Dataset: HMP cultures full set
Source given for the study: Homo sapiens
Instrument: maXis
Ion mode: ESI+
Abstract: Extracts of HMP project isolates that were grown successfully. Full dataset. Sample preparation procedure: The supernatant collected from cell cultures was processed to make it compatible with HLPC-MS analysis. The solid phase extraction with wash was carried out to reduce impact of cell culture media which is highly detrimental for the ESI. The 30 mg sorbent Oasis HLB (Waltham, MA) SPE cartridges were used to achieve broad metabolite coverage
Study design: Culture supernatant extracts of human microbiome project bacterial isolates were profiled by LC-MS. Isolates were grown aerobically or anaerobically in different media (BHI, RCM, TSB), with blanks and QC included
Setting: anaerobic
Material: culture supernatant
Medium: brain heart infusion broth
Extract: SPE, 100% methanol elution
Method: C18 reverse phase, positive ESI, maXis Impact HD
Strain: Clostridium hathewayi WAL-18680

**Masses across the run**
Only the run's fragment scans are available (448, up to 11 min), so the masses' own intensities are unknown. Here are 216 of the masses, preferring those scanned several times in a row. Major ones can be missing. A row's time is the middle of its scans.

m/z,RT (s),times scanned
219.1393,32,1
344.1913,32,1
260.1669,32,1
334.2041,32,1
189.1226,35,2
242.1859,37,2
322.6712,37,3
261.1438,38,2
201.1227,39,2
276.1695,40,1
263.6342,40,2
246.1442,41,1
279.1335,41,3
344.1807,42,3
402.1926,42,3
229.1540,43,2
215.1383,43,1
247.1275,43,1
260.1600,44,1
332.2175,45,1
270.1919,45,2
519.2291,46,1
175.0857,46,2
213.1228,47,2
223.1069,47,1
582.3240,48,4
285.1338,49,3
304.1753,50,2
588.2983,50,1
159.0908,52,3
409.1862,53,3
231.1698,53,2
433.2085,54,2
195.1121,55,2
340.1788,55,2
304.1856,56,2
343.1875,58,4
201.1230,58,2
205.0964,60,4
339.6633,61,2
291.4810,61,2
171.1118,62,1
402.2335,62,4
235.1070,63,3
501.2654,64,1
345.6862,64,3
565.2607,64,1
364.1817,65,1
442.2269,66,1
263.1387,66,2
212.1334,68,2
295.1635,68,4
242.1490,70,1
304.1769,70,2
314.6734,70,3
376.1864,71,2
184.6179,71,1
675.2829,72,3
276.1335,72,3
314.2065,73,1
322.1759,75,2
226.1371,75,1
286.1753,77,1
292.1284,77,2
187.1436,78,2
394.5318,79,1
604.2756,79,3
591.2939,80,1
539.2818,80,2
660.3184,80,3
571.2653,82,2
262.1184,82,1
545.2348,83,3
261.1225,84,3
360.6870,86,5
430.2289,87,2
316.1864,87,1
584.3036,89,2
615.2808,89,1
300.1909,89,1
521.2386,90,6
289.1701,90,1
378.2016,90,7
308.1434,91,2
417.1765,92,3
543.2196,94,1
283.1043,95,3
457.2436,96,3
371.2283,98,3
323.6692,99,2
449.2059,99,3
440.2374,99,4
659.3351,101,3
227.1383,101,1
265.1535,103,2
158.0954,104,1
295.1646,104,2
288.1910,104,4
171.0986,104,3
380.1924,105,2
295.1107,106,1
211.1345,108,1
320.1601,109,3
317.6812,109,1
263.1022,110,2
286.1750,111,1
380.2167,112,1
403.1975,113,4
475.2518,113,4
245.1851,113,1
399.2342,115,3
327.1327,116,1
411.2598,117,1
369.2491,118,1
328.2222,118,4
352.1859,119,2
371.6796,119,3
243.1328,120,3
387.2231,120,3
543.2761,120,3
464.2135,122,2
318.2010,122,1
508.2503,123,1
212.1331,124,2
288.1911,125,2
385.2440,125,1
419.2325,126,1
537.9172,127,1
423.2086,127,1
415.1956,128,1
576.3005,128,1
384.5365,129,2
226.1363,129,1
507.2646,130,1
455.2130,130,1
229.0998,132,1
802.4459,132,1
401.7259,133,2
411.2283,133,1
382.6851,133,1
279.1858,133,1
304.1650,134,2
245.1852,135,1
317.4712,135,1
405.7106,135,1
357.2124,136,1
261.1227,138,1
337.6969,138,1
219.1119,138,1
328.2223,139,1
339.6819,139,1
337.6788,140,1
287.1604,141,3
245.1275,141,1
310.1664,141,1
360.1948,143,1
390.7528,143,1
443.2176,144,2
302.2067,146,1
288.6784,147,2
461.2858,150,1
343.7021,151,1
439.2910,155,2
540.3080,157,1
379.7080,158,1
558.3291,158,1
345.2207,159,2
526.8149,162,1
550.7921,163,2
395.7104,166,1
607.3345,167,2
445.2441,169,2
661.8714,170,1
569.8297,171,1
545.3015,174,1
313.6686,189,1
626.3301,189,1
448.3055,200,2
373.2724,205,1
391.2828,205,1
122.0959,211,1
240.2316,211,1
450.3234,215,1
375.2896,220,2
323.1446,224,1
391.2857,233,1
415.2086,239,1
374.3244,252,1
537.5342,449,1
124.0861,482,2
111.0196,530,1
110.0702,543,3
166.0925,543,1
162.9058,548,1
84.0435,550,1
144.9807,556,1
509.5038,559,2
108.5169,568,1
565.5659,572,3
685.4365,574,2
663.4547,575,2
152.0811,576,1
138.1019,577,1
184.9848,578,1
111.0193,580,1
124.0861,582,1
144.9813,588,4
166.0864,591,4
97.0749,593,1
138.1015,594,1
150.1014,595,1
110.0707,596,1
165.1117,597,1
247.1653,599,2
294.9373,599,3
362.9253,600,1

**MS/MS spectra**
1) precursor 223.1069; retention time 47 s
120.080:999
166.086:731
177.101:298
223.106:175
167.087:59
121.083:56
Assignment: Glycyl-L-phenylalanine, C11H14N2O3, [M+H]+, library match (level 2). SMILES NCC(=O)NC(Cc1ccccc1)C(=O)O. Class: Carboxylic acids and derivatives.
Fragment ions: m/z 223.106 C11H15N2O3+ (precursor) | m/z 177.101 C10H13N2O+ loss of CH2O2 | m/z 166.086 C9H12NO2+ (*NC(Cc1ccccc1)C(=O)O)

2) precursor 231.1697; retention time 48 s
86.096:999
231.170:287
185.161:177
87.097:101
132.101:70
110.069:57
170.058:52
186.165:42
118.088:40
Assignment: [M+H]+ of C11H22N2O3; probably ValylIsoleucine, CCC(C)C(NC(=O)C(N)C(C)C)C(=O)O or a near isomer. Estimated probability 0.72. Likely class: Carboxylic acids and derivatives. This scan alone may not settle the call.
Fragment ions: m/z 231.170 C11H23N2O3+ (precursor) | m/z 132.101 C6H14NO2+ loss of C5H9NO | m/z 86.096 C5H12N+

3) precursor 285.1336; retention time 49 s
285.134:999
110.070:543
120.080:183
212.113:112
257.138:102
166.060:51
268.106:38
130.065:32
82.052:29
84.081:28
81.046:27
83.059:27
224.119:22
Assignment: Tentatively CYCLO(-HIS-PHE), O=C1NC(Cc2cnc[nH]2)C(=O)NC1Cc1ccccc1 or a related isomer (C15H16N4O2, [M+H]+). Estimated probability 0.69. Likely class: Carboxylic acids and derivatives.
Fragment ions: m/z 285.134 C15H17N4O2+ (precursor) | m/z 268.106 C15H14N3O2+ loss of NH3 | m/z 257.138 C14H17N4O+ loss of CO | m/z 224.119 C14H14N3+ loss of CH3NO2 | m/z 166.060 C7H8N3O2+ | m/z 130.065 C9H8N+ | m/z 110.070 C5H8N3+ | m/z 84.081 C5H10N+

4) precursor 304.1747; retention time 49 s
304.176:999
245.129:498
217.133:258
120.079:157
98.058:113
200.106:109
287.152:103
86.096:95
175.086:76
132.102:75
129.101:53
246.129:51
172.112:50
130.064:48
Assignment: [M+H]+ of C15H21N5O2; probably N=C(N)NCCCC1NC(=O)C(Cc2ccccc2)NC1=O or a near isomer. Estimated probability 0.73. Likely class: Carboxylic acids and derivatives.
Fragment ions: m/z 304.176 C15H22N5O2+ (precursor) | m/z 287.152 C15H19N4O2+ loss of NH3 | m/z 245.129 C14H17N2O2+ loss of CH5N3 | m/z 217.133 C13H17N2O+ loss of C2H5N3O | m/z 200.106 C13H14NO+ | m/z 175.086 C10H11N2O+ | m/z 172.112 C12H14N+ | m/z 132.102 C6H14NO2+ | m/z 130.064 C9H8N+ | m/z 86.096 C5H12N+

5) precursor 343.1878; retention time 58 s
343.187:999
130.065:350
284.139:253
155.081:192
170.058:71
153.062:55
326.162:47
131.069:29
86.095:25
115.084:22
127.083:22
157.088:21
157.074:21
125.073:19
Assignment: Tentatively NC(N)=NCCCC1NC(=O)C(Cc2c[nH]c3ccccc23)NC1=O or a related isomer (C17H22N6O2, [M+H]+). Estimated probability 0.52. Likely class: Indoles and derivatives.
Fragment ions: m/z 343.187 C17H23N6O2+ (precursor) | m/z 326.162 C17H20N5O2+ loss of NH3 | m/z 284.139 C16H18N3O2+ loss of CH5N3 | m/z 170.058 C9H6N4+• | m/z 155.081 C7H11N2O2+ | m/z 130.065 C9H8N+

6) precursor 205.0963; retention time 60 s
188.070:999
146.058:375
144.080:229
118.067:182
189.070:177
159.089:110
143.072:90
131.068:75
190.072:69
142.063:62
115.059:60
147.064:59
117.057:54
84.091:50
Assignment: [M+H]+ of C11H12N2O2, probably Tryptophan, NC(Cc1c[nH]c2ccccc12)C(=O)O. Estimated probability 0.87. Likely class: Indoles and derivatives. This scan alone may not settle the call.
Fragment ions: m/z 188.070 C11H10NO2+ loss of NH3 | m/z 144.080 C10H10N+ loss of CH3NO2
Chance of each structure for C11H12N2O2 [M+H]+: 0.87 Tryptophan, NC(Cc1c[nH]c2ccccc12)C(=O)O | 0.13 something else

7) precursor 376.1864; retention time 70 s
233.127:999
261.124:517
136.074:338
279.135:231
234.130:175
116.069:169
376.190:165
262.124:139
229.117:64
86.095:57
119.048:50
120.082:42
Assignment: [M+H]+ of C19H25N3O5; probably Pro-Tyr-Pro, O=C(NC(Cc1ccc(O)cc1)C(=O)N1CCCC1C(=O)O)C1CCCN1 or a near isomer. Estimated probability 0.73.
Fragment ions: m/z 376.190 C19H26N3O5+ (precursor) | m/z 279.135 C14H19N2O4+ loss of C5H7NO | m/z 261.124 C14H17N2O3+ | m/z 233.127 C13H17N2O2+ | m/z 229.117 C10H17N2O4+ | m/z 136.074 C8H10NO+ | m/z 119.048 C8H7O+ | m/z 116.069 C5H10NO2+ | m/z 86.095 C5H12N+

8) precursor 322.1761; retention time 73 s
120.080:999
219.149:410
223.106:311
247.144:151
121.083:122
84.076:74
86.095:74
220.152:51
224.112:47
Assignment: [M+H]+ of C16H23N3O4; probably Val-Phe-Gly, CC(C)C(N)C(=O)NC(Cc1ccccc1)C(=O)NCC(=O)O or a near isomer. Estimated probability 0.76. Likely class: Polypeptides.
Fragment ions: m/z 247.144 C14H19N2O2+ loss of C2H5NO2 | m/z 223.106 C11H15N2O3+ loss of C5H9NO | m/z 219.149 C13H19N2O+ | m/z 86.095 C5H12N+

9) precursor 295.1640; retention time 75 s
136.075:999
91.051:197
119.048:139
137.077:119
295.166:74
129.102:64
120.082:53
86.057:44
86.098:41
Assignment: [M+H]+ of C15H22N2O4: H-Tyr-Leu-OH, CC(C)CC(NC(=O)C(N)Cc1ccc(O)cc1)C(=O)O, or an isomer much like it. Estimated probability 0.90. Likely class: Carboxylic acids and derivatives.
Fragment ions: m/z 295.166 C15H23N2O4+ (precursor) | m/z 136.075 C8H10NO+ | m/z 129.102 C6H13N2O+ | m/z 91.051 C2H7N2O2+
Chance of each structure for C15H22N2O4 [M+H]+: 0.38 H-Tyr-Leu-OH, CC(C)CC(NC(=O)C(N)Cc1ccc(O)cc1)C(=O)O | 0.09 H-Tyr-Ile-OH, CCC(C)C(NC(=O)C(N)Cc1ccc(O)cc1)C(=O)O | 0.53 something else

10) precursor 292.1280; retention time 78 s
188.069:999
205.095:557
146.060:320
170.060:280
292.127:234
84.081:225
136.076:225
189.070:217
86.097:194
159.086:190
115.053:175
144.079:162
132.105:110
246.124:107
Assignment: [M+H]+ of C14H17N3O4; probably NC(CO)C(=O)NC(Cc1c[nH]c2ccccc12)C(=O)O or a near isomer. Estimated probability 0.70. Likely class: Carboxylic acids and derivatives.
Fragment ions: m/z 292.127 C14H18N3O4+ (precursor) | m/z 246.124 C13H16N3O2+ loss of CH2O2 | m/z 188.069 C11H10NO2+ | m/z 170.060 C11H8NO+ | m/z 146.060 C9H8NO+ | m/z 136.076 C8H10NO+ | m/z 115.053 C9H7+ | m/z 86.097 C5H12N+ | m/z 84.081 C5H10N+

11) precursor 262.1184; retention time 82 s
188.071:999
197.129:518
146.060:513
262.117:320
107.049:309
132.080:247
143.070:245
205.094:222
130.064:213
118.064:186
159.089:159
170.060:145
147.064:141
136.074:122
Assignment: Tentatively Glycyl-tryptophan, NCC(=O)NC(Cc1c[nH]c2ccccc12)C(=O)O or a related isomer (C13H15N3O3, [M+H]+). Estimated probability 0.63. Likely class: Carboxylic acids and derivatives.
Fragment ions: m/z 262.117 C13H16N3O3+ (precursor) | m/z 188.071 C11H10NO2+ loss of C2H6N2O | m/z 170.060 C11H8NO+ loss of C2H8N2O2 | m/z 146.060 C9H8NO+ | m/z 143.070 C7H11O3+ | m/z 136.074 C8H10NO+ | m/z 132.080 C9H10N+ | m/z 130.064 C9H8N+ | m/z 118.064 C8H8N+ | m/z 107.049 C7H7O+

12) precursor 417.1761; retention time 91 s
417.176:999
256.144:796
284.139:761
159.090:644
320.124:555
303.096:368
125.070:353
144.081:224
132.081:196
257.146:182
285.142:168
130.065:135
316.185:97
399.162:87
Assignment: [M+H]+ of C20H24N4O6; probably O=C(O)CC(NC(=O)C(Cc1c[nH]c2ccccc12)NC(=O)C1CCCN1)C(=O)O or a near isomer. Estimated probability 0.77.
Fragment ions: m/z 417.176 C20H25N4O6+ (precursor) | m/z 320.124 C15H18N3O5+ loss of C5H7NO | m/z 303.096 C15H15N2O5+ | m/z 284.139 C16H18N3O2+ | m/z 256.144 C15H18N3O+ | m/z 144.081 C10H10N+ | m/z 132.081 C9H10N+ | m/z 130.065 C9H8N+ | m/z 125.070 C6H9N2O+

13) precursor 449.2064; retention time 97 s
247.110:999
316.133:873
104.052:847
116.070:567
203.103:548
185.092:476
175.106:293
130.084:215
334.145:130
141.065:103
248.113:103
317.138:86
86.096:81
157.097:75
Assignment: [M+H]+ of C18H32N4O7S; probably CSCCC(NC(=O)C(NC(=O)C(N)C(C)O)C(C)O)C(=O)N1CCCC1C(=O)O or a near isomer. Estimated probability 0.78. Likely class: Carboxylic acids and derivatives.
Fragment ions: m/z 316.133 C13H22N3O4S+ | m/z 247.110 C10H19N2O3S+ | m/z 203.103 C8H15N2O4+ | m/z 185.092 C8H13N2O3+ | m/z 175.106 C7H15N2O3+ | m/z 157.097 C7H13N2O2+ | m/z 141.065 C6H9N2O2+ | m/z 116.070 C5H10NO2+ | m/z 104.052 C4H10NS+ | m/z 86.096 C5H12N+

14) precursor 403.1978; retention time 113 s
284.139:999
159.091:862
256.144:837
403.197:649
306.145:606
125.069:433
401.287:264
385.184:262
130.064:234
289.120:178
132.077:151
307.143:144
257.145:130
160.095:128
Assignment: Tentatively CC(O)C(NC(=O)C(Cc1c[nH]c2ccccc12)NC(=O)C1CCCN1)C(=O)O or a related isomer (C20H26N4O5, [M+H]+). Estimated probability 0.67. Likely class: Carboxylic acids and derivatives.
Fragment ions: m/z 403.197 C20H27N4O5+ (precursor) | m/z 385.184 C20H25N4O4+ loss of H2O | m/z 307.143 C19H19N2O2+ | m/z 306.145 C15H20N3O4+ loss of C5H7NO | m/z 289.120 C18H15N3O+• | m/z 284.139 C16H18N3O2+ | m/z 256.144 C15H18N3O+ | m/z 159.091 C10H11N2+ | m/z 132.077 C4H10N3O2+ | m/z 130.064 C9H8N+

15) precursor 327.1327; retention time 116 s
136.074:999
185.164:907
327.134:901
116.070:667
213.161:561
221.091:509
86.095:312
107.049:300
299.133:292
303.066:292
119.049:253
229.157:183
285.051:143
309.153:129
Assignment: [M+H]+ of C18H18N2O4; probably O=C1NC(Cc2ccc(O)cc2)C(=O)NC1Cc1ccc(O)cc1 or a near isomer. Estimated probability 0.76. Likely class: Carboxylic acids and derivatives.
Fragment ions: m/z 327.134 C18H19N2O4+ (precursor) | m/z 221.091 C11H13N2O3+ | m/z 119.049 C8H7O+ | m/z 116.070 C5H10NO2+ | m/z 107.049 C7H7O+ | m/z 86.095 C5H12N+

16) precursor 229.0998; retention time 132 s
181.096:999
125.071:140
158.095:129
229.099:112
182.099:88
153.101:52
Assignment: Tentatively cyclo(methionylpropyl), CSCCC1NC(=O)C2CCCN2C1=O or a related isomer (C10H16N2O2S, [M+H]+). Estimated probability 0.64. Likely class: Carboxylic acids and derivatives.
Fragment ions: m/z 229.099 C10H17N2O2S+ (precursor) | m/z 181.096 C9H13N2O2+ loss of CH4S | m/z 153.101 C8H13N2O+ loss of C2H4OS | m/z 125.071 C6H9N2O+

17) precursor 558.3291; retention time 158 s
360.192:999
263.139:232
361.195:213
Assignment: [M+H]+ of C29H43N5O6; probably CC(C)C(N)C(=O)NC(C(=O)N1CCCC1C(=O)N1CCCC1C(=O)NC(Cc1ccccc1)C(=O)O)C(C)C or a near isomer. Estimated probability 0.78. Likely class: Polypeptides.
Fragment ions: m/z 360.192 C19H26N3O4+ | m/z 263.139 C14H19N2O3+

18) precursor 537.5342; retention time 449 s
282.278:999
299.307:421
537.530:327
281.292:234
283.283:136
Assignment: Tentatively N-[2-(hexadecanoylamino)ethyl]hexadecanamide, CCCCCCCCCCCCCCCC(=O)NCCNC(=O)CCCCCCCCCCCCCCC or a related isomer (C34H68N2O2, [M+H]+). Estimated probability 0.67. Likely class: Fatty Acyls.
Fragment ions: m/z 537.530 C34H69N2O2+ (precursor) | m/z 299.307 C18H39N2O+ | m/z 282.278 C18H36NO+ | m/z 281.292 C18H37N2+

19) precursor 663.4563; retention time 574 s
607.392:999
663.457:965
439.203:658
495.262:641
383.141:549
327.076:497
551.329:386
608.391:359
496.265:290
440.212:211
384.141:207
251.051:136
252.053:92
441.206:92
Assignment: Tentative: Tris(2,4-di-tert-butylphenyl)phosphate (C42H63O4P, [M+H]+), CC(C)(C)c1ccc(OP(=O)(Oc2ccc(C(C)(C)C)cc2C(C)(C)C)Oc2ccc(C(C)(C)C)cc2C(C)(C)C)c(C(C)(C)C)c1, or a close isomer. Class: Organic acids and derivatives / Organic phosphoric acids and derivatives.
Fragment ions: m/z 663.457 C42H64O4P+ (precursor) | m/z 607.392 C38H56O4P+ loss of C4H8 | m/z 551.329 C34H48O4P+ | m/z 440.212 C26H33O4P+• | m/z 439.203 C26H32O4P+ | m/z 383.141 C22H24O4P+ | m/z 327.076 C18H16O4P+

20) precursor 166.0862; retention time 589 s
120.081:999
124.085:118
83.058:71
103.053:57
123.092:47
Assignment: C9H11NO2, seen as [M+H]+. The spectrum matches Phenylalanine, NC(Cc1ccccc1)C(=O)O (MSI level 2). Compound class: Organic acids and derivatives / Carboxylic acids and derivatives.

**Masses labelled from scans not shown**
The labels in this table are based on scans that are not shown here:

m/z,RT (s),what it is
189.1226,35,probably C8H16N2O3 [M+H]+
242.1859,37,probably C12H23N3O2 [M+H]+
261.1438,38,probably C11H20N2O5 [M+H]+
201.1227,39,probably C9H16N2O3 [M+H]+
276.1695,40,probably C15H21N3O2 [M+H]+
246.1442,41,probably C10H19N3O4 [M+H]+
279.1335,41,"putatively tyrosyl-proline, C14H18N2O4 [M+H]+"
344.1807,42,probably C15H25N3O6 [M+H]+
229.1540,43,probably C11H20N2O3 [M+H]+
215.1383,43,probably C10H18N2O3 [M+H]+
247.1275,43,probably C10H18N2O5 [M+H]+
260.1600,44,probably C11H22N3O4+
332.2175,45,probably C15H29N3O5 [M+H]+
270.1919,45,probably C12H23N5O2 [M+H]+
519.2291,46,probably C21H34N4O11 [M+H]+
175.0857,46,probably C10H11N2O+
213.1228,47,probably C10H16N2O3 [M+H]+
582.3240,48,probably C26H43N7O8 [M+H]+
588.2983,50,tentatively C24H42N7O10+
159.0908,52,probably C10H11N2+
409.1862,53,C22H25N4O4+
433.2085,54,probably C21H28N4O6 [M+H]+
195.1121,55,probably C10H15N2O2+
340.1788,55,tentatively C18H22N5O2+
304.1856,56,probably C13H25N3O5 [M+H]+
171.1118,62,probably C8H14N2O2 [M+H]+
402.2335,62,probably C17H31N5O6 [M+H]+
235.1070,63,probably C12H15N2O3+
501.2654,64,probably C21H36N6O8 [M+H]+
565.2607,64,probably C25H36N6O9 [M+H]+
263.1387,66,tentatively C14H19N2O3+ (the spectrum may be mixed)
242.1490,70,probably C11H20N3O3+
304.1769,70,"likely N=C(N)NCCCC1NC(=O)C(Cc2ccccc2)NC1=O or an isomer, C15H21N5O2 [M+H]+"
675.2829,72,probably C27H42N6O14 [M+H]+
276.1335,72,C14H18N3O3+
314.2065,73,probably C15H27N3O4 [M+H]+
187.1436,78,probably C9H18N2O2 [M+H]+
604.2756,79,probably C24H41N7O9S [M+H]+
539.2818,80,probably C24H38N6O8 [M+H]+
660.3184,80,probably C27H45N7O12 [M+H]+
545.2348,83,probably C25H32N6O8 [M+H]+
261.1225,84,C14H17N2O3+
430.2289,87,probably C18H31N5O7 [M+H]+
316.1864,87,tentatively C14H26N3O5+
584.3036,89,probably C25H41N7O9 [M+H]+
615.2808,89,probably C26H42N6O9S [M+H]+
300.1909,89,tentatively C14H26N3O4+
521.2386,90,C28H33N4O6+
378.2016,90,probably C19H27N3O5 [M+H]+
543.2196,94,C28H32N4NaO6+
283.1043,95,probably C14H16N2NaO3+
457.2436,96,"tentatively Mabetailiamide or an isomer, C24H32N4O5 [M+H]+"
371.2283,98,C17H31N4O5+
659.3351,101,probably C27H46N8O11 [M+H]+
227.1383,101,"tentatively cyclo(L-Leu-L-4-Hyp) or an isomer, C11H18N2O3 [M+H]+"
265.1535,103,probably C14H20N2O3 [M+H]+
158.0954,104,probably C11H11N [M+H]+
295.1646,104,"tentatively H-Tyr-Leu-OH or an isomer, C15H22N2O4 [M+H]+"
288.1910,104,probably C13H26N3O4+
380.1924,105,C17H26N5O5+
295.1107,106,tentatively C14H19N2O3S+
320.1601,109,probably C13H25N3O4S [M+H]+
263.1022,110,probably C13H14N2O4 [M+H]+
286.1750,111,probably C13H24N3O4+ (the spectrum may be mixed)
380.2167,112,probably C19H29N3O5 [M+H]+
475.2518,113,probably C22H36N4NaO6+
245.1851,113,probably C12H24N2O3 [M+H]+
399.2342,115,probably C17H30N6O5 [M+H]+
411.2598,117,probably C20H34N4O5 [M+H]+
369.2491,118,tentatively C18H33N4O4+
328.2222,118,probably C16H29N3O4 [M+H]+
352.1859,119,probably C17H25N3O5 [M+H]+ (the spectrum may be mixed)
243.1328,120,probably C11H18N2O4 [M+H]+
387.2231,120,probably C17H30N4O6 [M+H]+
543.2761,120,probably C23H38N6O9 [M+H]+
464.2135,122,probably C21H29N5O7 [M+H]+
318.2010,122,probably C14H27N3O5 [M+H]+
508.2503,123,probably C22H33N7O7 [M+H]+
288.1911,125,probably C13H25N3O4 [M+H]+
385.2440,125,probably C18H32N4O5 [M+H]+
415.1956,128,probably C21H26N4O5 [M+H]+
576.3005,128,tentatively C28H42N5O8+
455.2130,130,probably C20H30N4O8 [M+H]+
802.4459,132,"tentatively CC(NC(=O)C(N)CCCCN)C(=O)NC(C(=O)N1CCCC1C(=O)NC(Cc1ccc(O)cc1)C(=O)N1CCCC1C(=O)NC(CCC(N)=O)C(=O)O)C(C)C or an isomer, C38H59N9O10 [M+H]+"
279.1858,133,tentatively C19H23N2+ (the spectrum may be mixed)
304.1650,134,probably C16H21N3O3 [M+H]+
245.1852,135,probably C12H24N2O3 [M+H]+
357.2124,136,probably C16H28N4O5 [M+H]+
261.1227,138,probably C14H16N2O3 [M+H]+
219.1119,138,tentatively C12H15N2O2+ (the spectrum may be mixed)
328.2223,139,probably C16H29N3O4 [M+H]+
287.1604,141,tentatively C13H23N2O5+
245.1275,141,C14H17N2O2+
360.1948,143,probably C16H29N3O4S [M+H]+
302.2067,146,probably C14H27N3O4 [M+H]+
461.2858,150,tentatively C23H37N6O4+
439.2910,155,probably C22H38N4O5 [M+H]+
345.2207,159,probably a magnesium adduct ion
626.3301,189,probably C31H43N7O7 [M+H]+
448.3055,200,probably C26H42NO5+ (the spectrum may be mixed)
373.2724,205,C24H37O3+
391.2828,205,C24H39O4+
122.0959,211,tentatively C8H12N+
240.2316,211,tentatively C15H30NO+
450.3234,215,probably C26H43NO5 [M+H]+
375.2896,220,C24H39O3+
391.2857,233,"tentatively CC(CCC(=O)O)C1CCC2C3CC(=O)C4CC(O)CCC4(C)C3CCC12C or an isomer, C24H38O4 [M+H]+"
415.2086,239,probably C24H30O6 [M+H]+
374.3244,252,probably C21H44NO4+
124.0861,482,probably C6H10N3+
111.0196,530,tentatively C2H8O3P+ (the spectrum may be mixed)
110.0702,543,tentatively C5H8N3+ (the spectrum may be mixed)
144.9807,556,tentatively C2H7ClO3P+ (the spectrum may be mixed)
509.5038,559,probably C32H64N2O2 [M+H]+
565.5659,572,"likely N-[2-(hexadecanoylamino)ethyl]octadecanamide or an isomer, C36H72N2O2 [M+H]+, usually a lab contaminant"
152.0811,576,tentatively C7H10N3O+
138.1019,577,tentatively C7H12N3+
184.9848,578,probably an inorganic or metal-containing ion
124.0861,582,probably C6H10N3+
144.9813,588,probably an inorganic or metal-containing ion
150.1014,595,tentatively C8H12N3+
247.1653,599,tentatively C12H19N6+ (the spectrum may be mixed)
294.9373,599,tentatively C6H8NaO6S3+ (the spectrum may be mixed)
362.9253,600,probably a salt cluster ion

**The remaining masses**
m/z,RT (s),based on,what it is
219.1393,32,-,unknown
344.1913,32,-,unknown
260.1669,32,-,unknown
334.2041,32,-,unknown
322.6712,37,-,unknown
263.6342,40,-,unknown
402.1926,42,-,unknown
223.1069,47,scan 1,"putatively Glycyl-L-phenylalanine, C11H14N2O3 [M+H]+"
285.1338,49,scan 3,"tentatively CYCLO(-HIS-PHE) or an isomer, C15H16N4O2 [M+H]+"
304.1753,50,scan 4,"likely N=C(N)NCCCC1NC(=O)C(Cc2ccccc2)NC1=O or an isomer, C15H21N5O2 [M+H]+"
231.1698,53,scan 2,"likely ValylIsoleucine or an isomer, C11H22N2O3 [M+H]+"
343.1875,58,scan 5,"tentatively NC(N)=NCCCC1NC(=O)C(Cc2c[nH]c3ccccc23)NC1=O or an isomer, C17H22N6O2 [M+H]+"
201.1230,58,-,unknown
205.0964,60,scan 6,"likely Tryptophan, C11H12N2O2 [M+H]+"
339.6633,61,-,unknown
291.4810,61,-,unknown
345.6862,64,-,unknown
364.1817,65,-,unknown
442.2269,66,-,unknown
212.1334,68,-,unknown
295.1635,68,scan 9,"H-Tyr-Leu-OH or an isomer, C15H22N2O4 [M+H]+"
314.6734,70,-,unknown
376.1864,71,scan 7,"likely Pro-Tyr-Pro or an isomer, C19H25N3O5 [M+H]+"
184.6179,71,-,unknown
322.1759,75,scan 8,"likely Val-Phe-Gly or an isomer, C16H23N3O4 [M+H]+"
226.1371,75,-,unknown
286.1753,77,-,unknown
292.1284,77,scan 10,"likely NC(CO)C(=O)NC(Cc1c[nH]c2ccccc12)C(=O)O or an isomer, C14H17N3O4 [M+H]+"
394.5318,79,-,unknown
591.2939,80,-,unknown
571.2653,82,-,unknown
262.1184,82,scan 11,"tentatively Glycyl-tryptophan or an isomer, C13H15N3O3 [M+H]+"
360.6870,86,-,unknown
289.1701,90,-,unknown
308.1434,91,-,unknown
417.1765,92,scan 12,"likely O=C(O)CC(NC(=O)C(Cc1c[nH]c2ccccc12)NC(=O)C1CCCN1)C(=O)O or an isomer, C20H24N4O6 [M+H]+"
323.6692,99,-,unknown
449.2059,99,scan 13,"likely CSCCC(NC(=O)C(NC(=O)C(N)C(C)O)C(C)O)C(=O)N1CCCC1C(=O)O or an isomer, C18H32N4O7S [M+H]+"
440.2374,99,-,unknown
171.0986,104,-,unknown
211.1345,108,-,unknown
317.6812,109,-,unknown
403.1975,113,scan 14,"tentatively CC(O)C(NC(=O)C(Cc1c[nH]c2ccccc12)NC(=O)C1CCCN1)C(=O)O or an isomer, C20H26N4O5 [M+H]+"
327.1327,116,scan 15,"likely O=C1NC(Cc2ccc(O)cc2)C(=O)NC1Cc1ccc(O)cc1 or an isomer, C18H18N2O4 [M+H]+"
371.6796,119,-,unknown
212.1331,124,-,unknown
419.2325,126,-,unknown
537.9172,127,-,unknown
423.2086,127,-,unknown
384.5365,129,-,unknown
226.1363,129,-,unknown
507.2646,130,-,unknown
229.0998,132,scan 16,"tentatively cyclo(methionylpropyl) or an isomer, C10H16N2O2S [M+H]+"
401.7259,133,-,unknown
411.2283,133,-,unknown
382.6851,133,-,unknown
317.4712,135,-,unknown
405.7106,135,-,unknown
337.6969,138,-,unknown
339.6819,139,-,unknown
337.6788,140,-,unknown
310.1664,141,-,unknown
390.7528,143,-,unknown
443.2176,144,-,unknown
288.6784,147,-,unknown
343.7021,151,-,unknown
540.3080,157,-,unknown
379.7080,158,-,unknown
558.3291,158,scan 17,"likely CC(C)C(N)C(=O)NC(C(=O)N1CCCC1C(=O)N1CCCC1C(=O)NC(Cc1ccccc1)C(=O)O)C(C)C or an isomer, C29H43N5O6 [M+H]+"
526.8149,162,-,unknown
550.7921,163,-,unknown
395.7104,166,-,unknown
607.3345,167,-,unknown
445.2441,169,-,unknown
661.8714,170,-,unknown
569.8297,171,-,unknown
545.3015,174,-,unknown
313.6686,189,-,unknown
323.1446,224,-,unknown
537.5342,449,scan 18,"tentatively N-[2-(hexadecanoylamino)ethyl]hexadecanamide or an isomer, C34H68N2O2 [M+H]+, usually a lab contaminant"
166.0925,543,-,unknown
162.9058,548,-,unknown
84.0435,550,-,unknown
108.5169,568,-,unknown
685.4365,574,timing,"probably [M+Na]+ of the molecule that gives 663.4547 (tentatively Tris(2,4-di-tert-butylphenyl)phosphate or an isomer), usually a lab contaminant"
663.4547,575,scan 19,"tentatively Tris(2,4-di-tert-butylphenyl)phosphate or an isomer, C42H63O4P [M+H]+, usually a lab contaminant"
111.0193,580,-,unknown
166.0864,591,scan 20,"putatively Phenylalanine, C9H11NO2 [M+H]+"
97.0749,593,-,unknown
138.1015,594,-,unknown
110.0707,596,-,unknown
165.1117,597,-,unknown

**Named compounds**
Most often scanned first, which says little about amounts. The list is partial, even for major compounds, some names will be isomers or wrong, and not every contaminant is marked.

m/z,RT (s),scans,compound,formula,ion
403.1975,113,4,tentatively CC(O)C(NC(=O)C(Cc1c[nH]c2ccccc12)NC(=O)C1CCCN1)C(=O)O or an isomer,C20H26N4O5,[M+H]+
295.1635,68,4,H-Tyr-Leu-OH or an isomer,C15H22N2O4,[M+H]+
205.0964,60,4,likely Tryptophan,C11H12N2O2,[M+H]+
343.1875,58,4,tentatively NC(N)=NCCCC1NC(=O)C(Cc2c[nH]c3ccccc23)NC1=O or an isomer,C17H22N6O2,[M+H]+
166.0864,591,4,putatively Phenylalanine,C9H11NO2,[M+H]+
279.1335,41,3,putatively tyrosyl-proline,C14H18N2O4,[M+H]+
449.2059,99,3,likely CSCCC(NC(=O)C(NC(=O)C(N)C(C)O)C(C)O)C(=O)N1CCCC1C(=O)O or an isomer,C18H32N4O7S,[M+H]+
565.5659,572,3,"likely N-[2-(hexadecanoylamino)ethyl]octadecanamide or an isomer, usually a lab contaminant",C36H72N2O2,[M+H]+
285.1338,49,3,tentatively CYCLO(-HIS-PHE) or an isomer,C15H16N4O2,[M+H]+
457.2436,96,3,tentatively Mabetailiamide or an isomer,C24H32N4O5,[M+H]+
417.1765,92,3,likely O=C(O)CC(NC(=O)C(Cc1c[nH]c2ccccc12)NC(=O)C1CCCN1)C(=O)O or an isomer,C20H24N4O6,[M+H]+
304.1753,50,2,likely N=C(N)NCCCC1NC(=O)C(Cc2ccccc2)NC1=O or an isomer,C15H21N5O2,[M+H]+
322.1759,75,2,likely Val-Phe-Gly or an isomer,C16H23N3O4,[M+H]+
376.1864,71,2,likely Pro-Tyr-Pro or an isomer,C19H25N3O5,[M+H]+
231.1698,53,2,likely ValylIsoleucine or an isomer,C11H22N2O3,[M+H]+
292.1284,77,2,likely NC(CO)C(=O)NC(Cc1c[nH]c2ccccc12)C(=O)O or an isomer,C14H17N3O4,[M+H]+
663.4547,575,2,"tentatively Tris(2,4-di-tert-butylphenyl)phosphate or an isomer, usually a lab contaminant",C42H63O4P,[M+H]+
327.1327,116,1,likely O=C1NC(Cc2ccc(O)cc2)C(=O)NC1Cc1ccc(O)cc1 or an isomer,C18H18N2O4,[M+H]+
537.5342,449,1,"tentatively N-[2-(hexadecanoylamino)ethyl]hexadecanamide or an isomer, usually a lab contaminant",C34H68N2O2,[M+H]+
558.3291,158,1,likely CC(C)C(N)C(=O)NC(C(=O)N1CCCC1C(=O)N1CCCC1C(=O)NC(Cc1ccccc1)C(=O)O)C(C)C or an isomer,C29H43N5O6,[M+H]+
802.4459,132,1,tentatively CC(NC(=O)C(N)CCCCN)C(=O)NC(C(=O)N1CCCC1C(=O)NC(Cc1ccc(O)cc1)C(=O)N1CCCC1C(=O)NC(CCC(N)=O)C(=O)O)C(C)C or an isomer,C38H59N9O10,[M+H]+
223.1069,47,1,putatively Glycyl-L-phenylalanine,C11H14N2O3,[M+H]+
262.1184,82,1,tentatively Glycyl-tryptophan or an isomer,C13H15N3O3,[M+H]+
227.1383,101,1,tentatively cyclo(L-Leu-L-4-Hyp) or an isomer,C11H18N2O3,[M+H]+
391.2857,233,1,tentatively CC(CCC(=O)O)C1CCC2C3CC(=O)C4CC(O)CCC4(C)C3CCC12C or an isomer,C24H38O4,[M+H]+
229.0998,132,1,tentatively cyclo(methionylpropyl) or an isomer,C10H16N2O2S,[M+H]+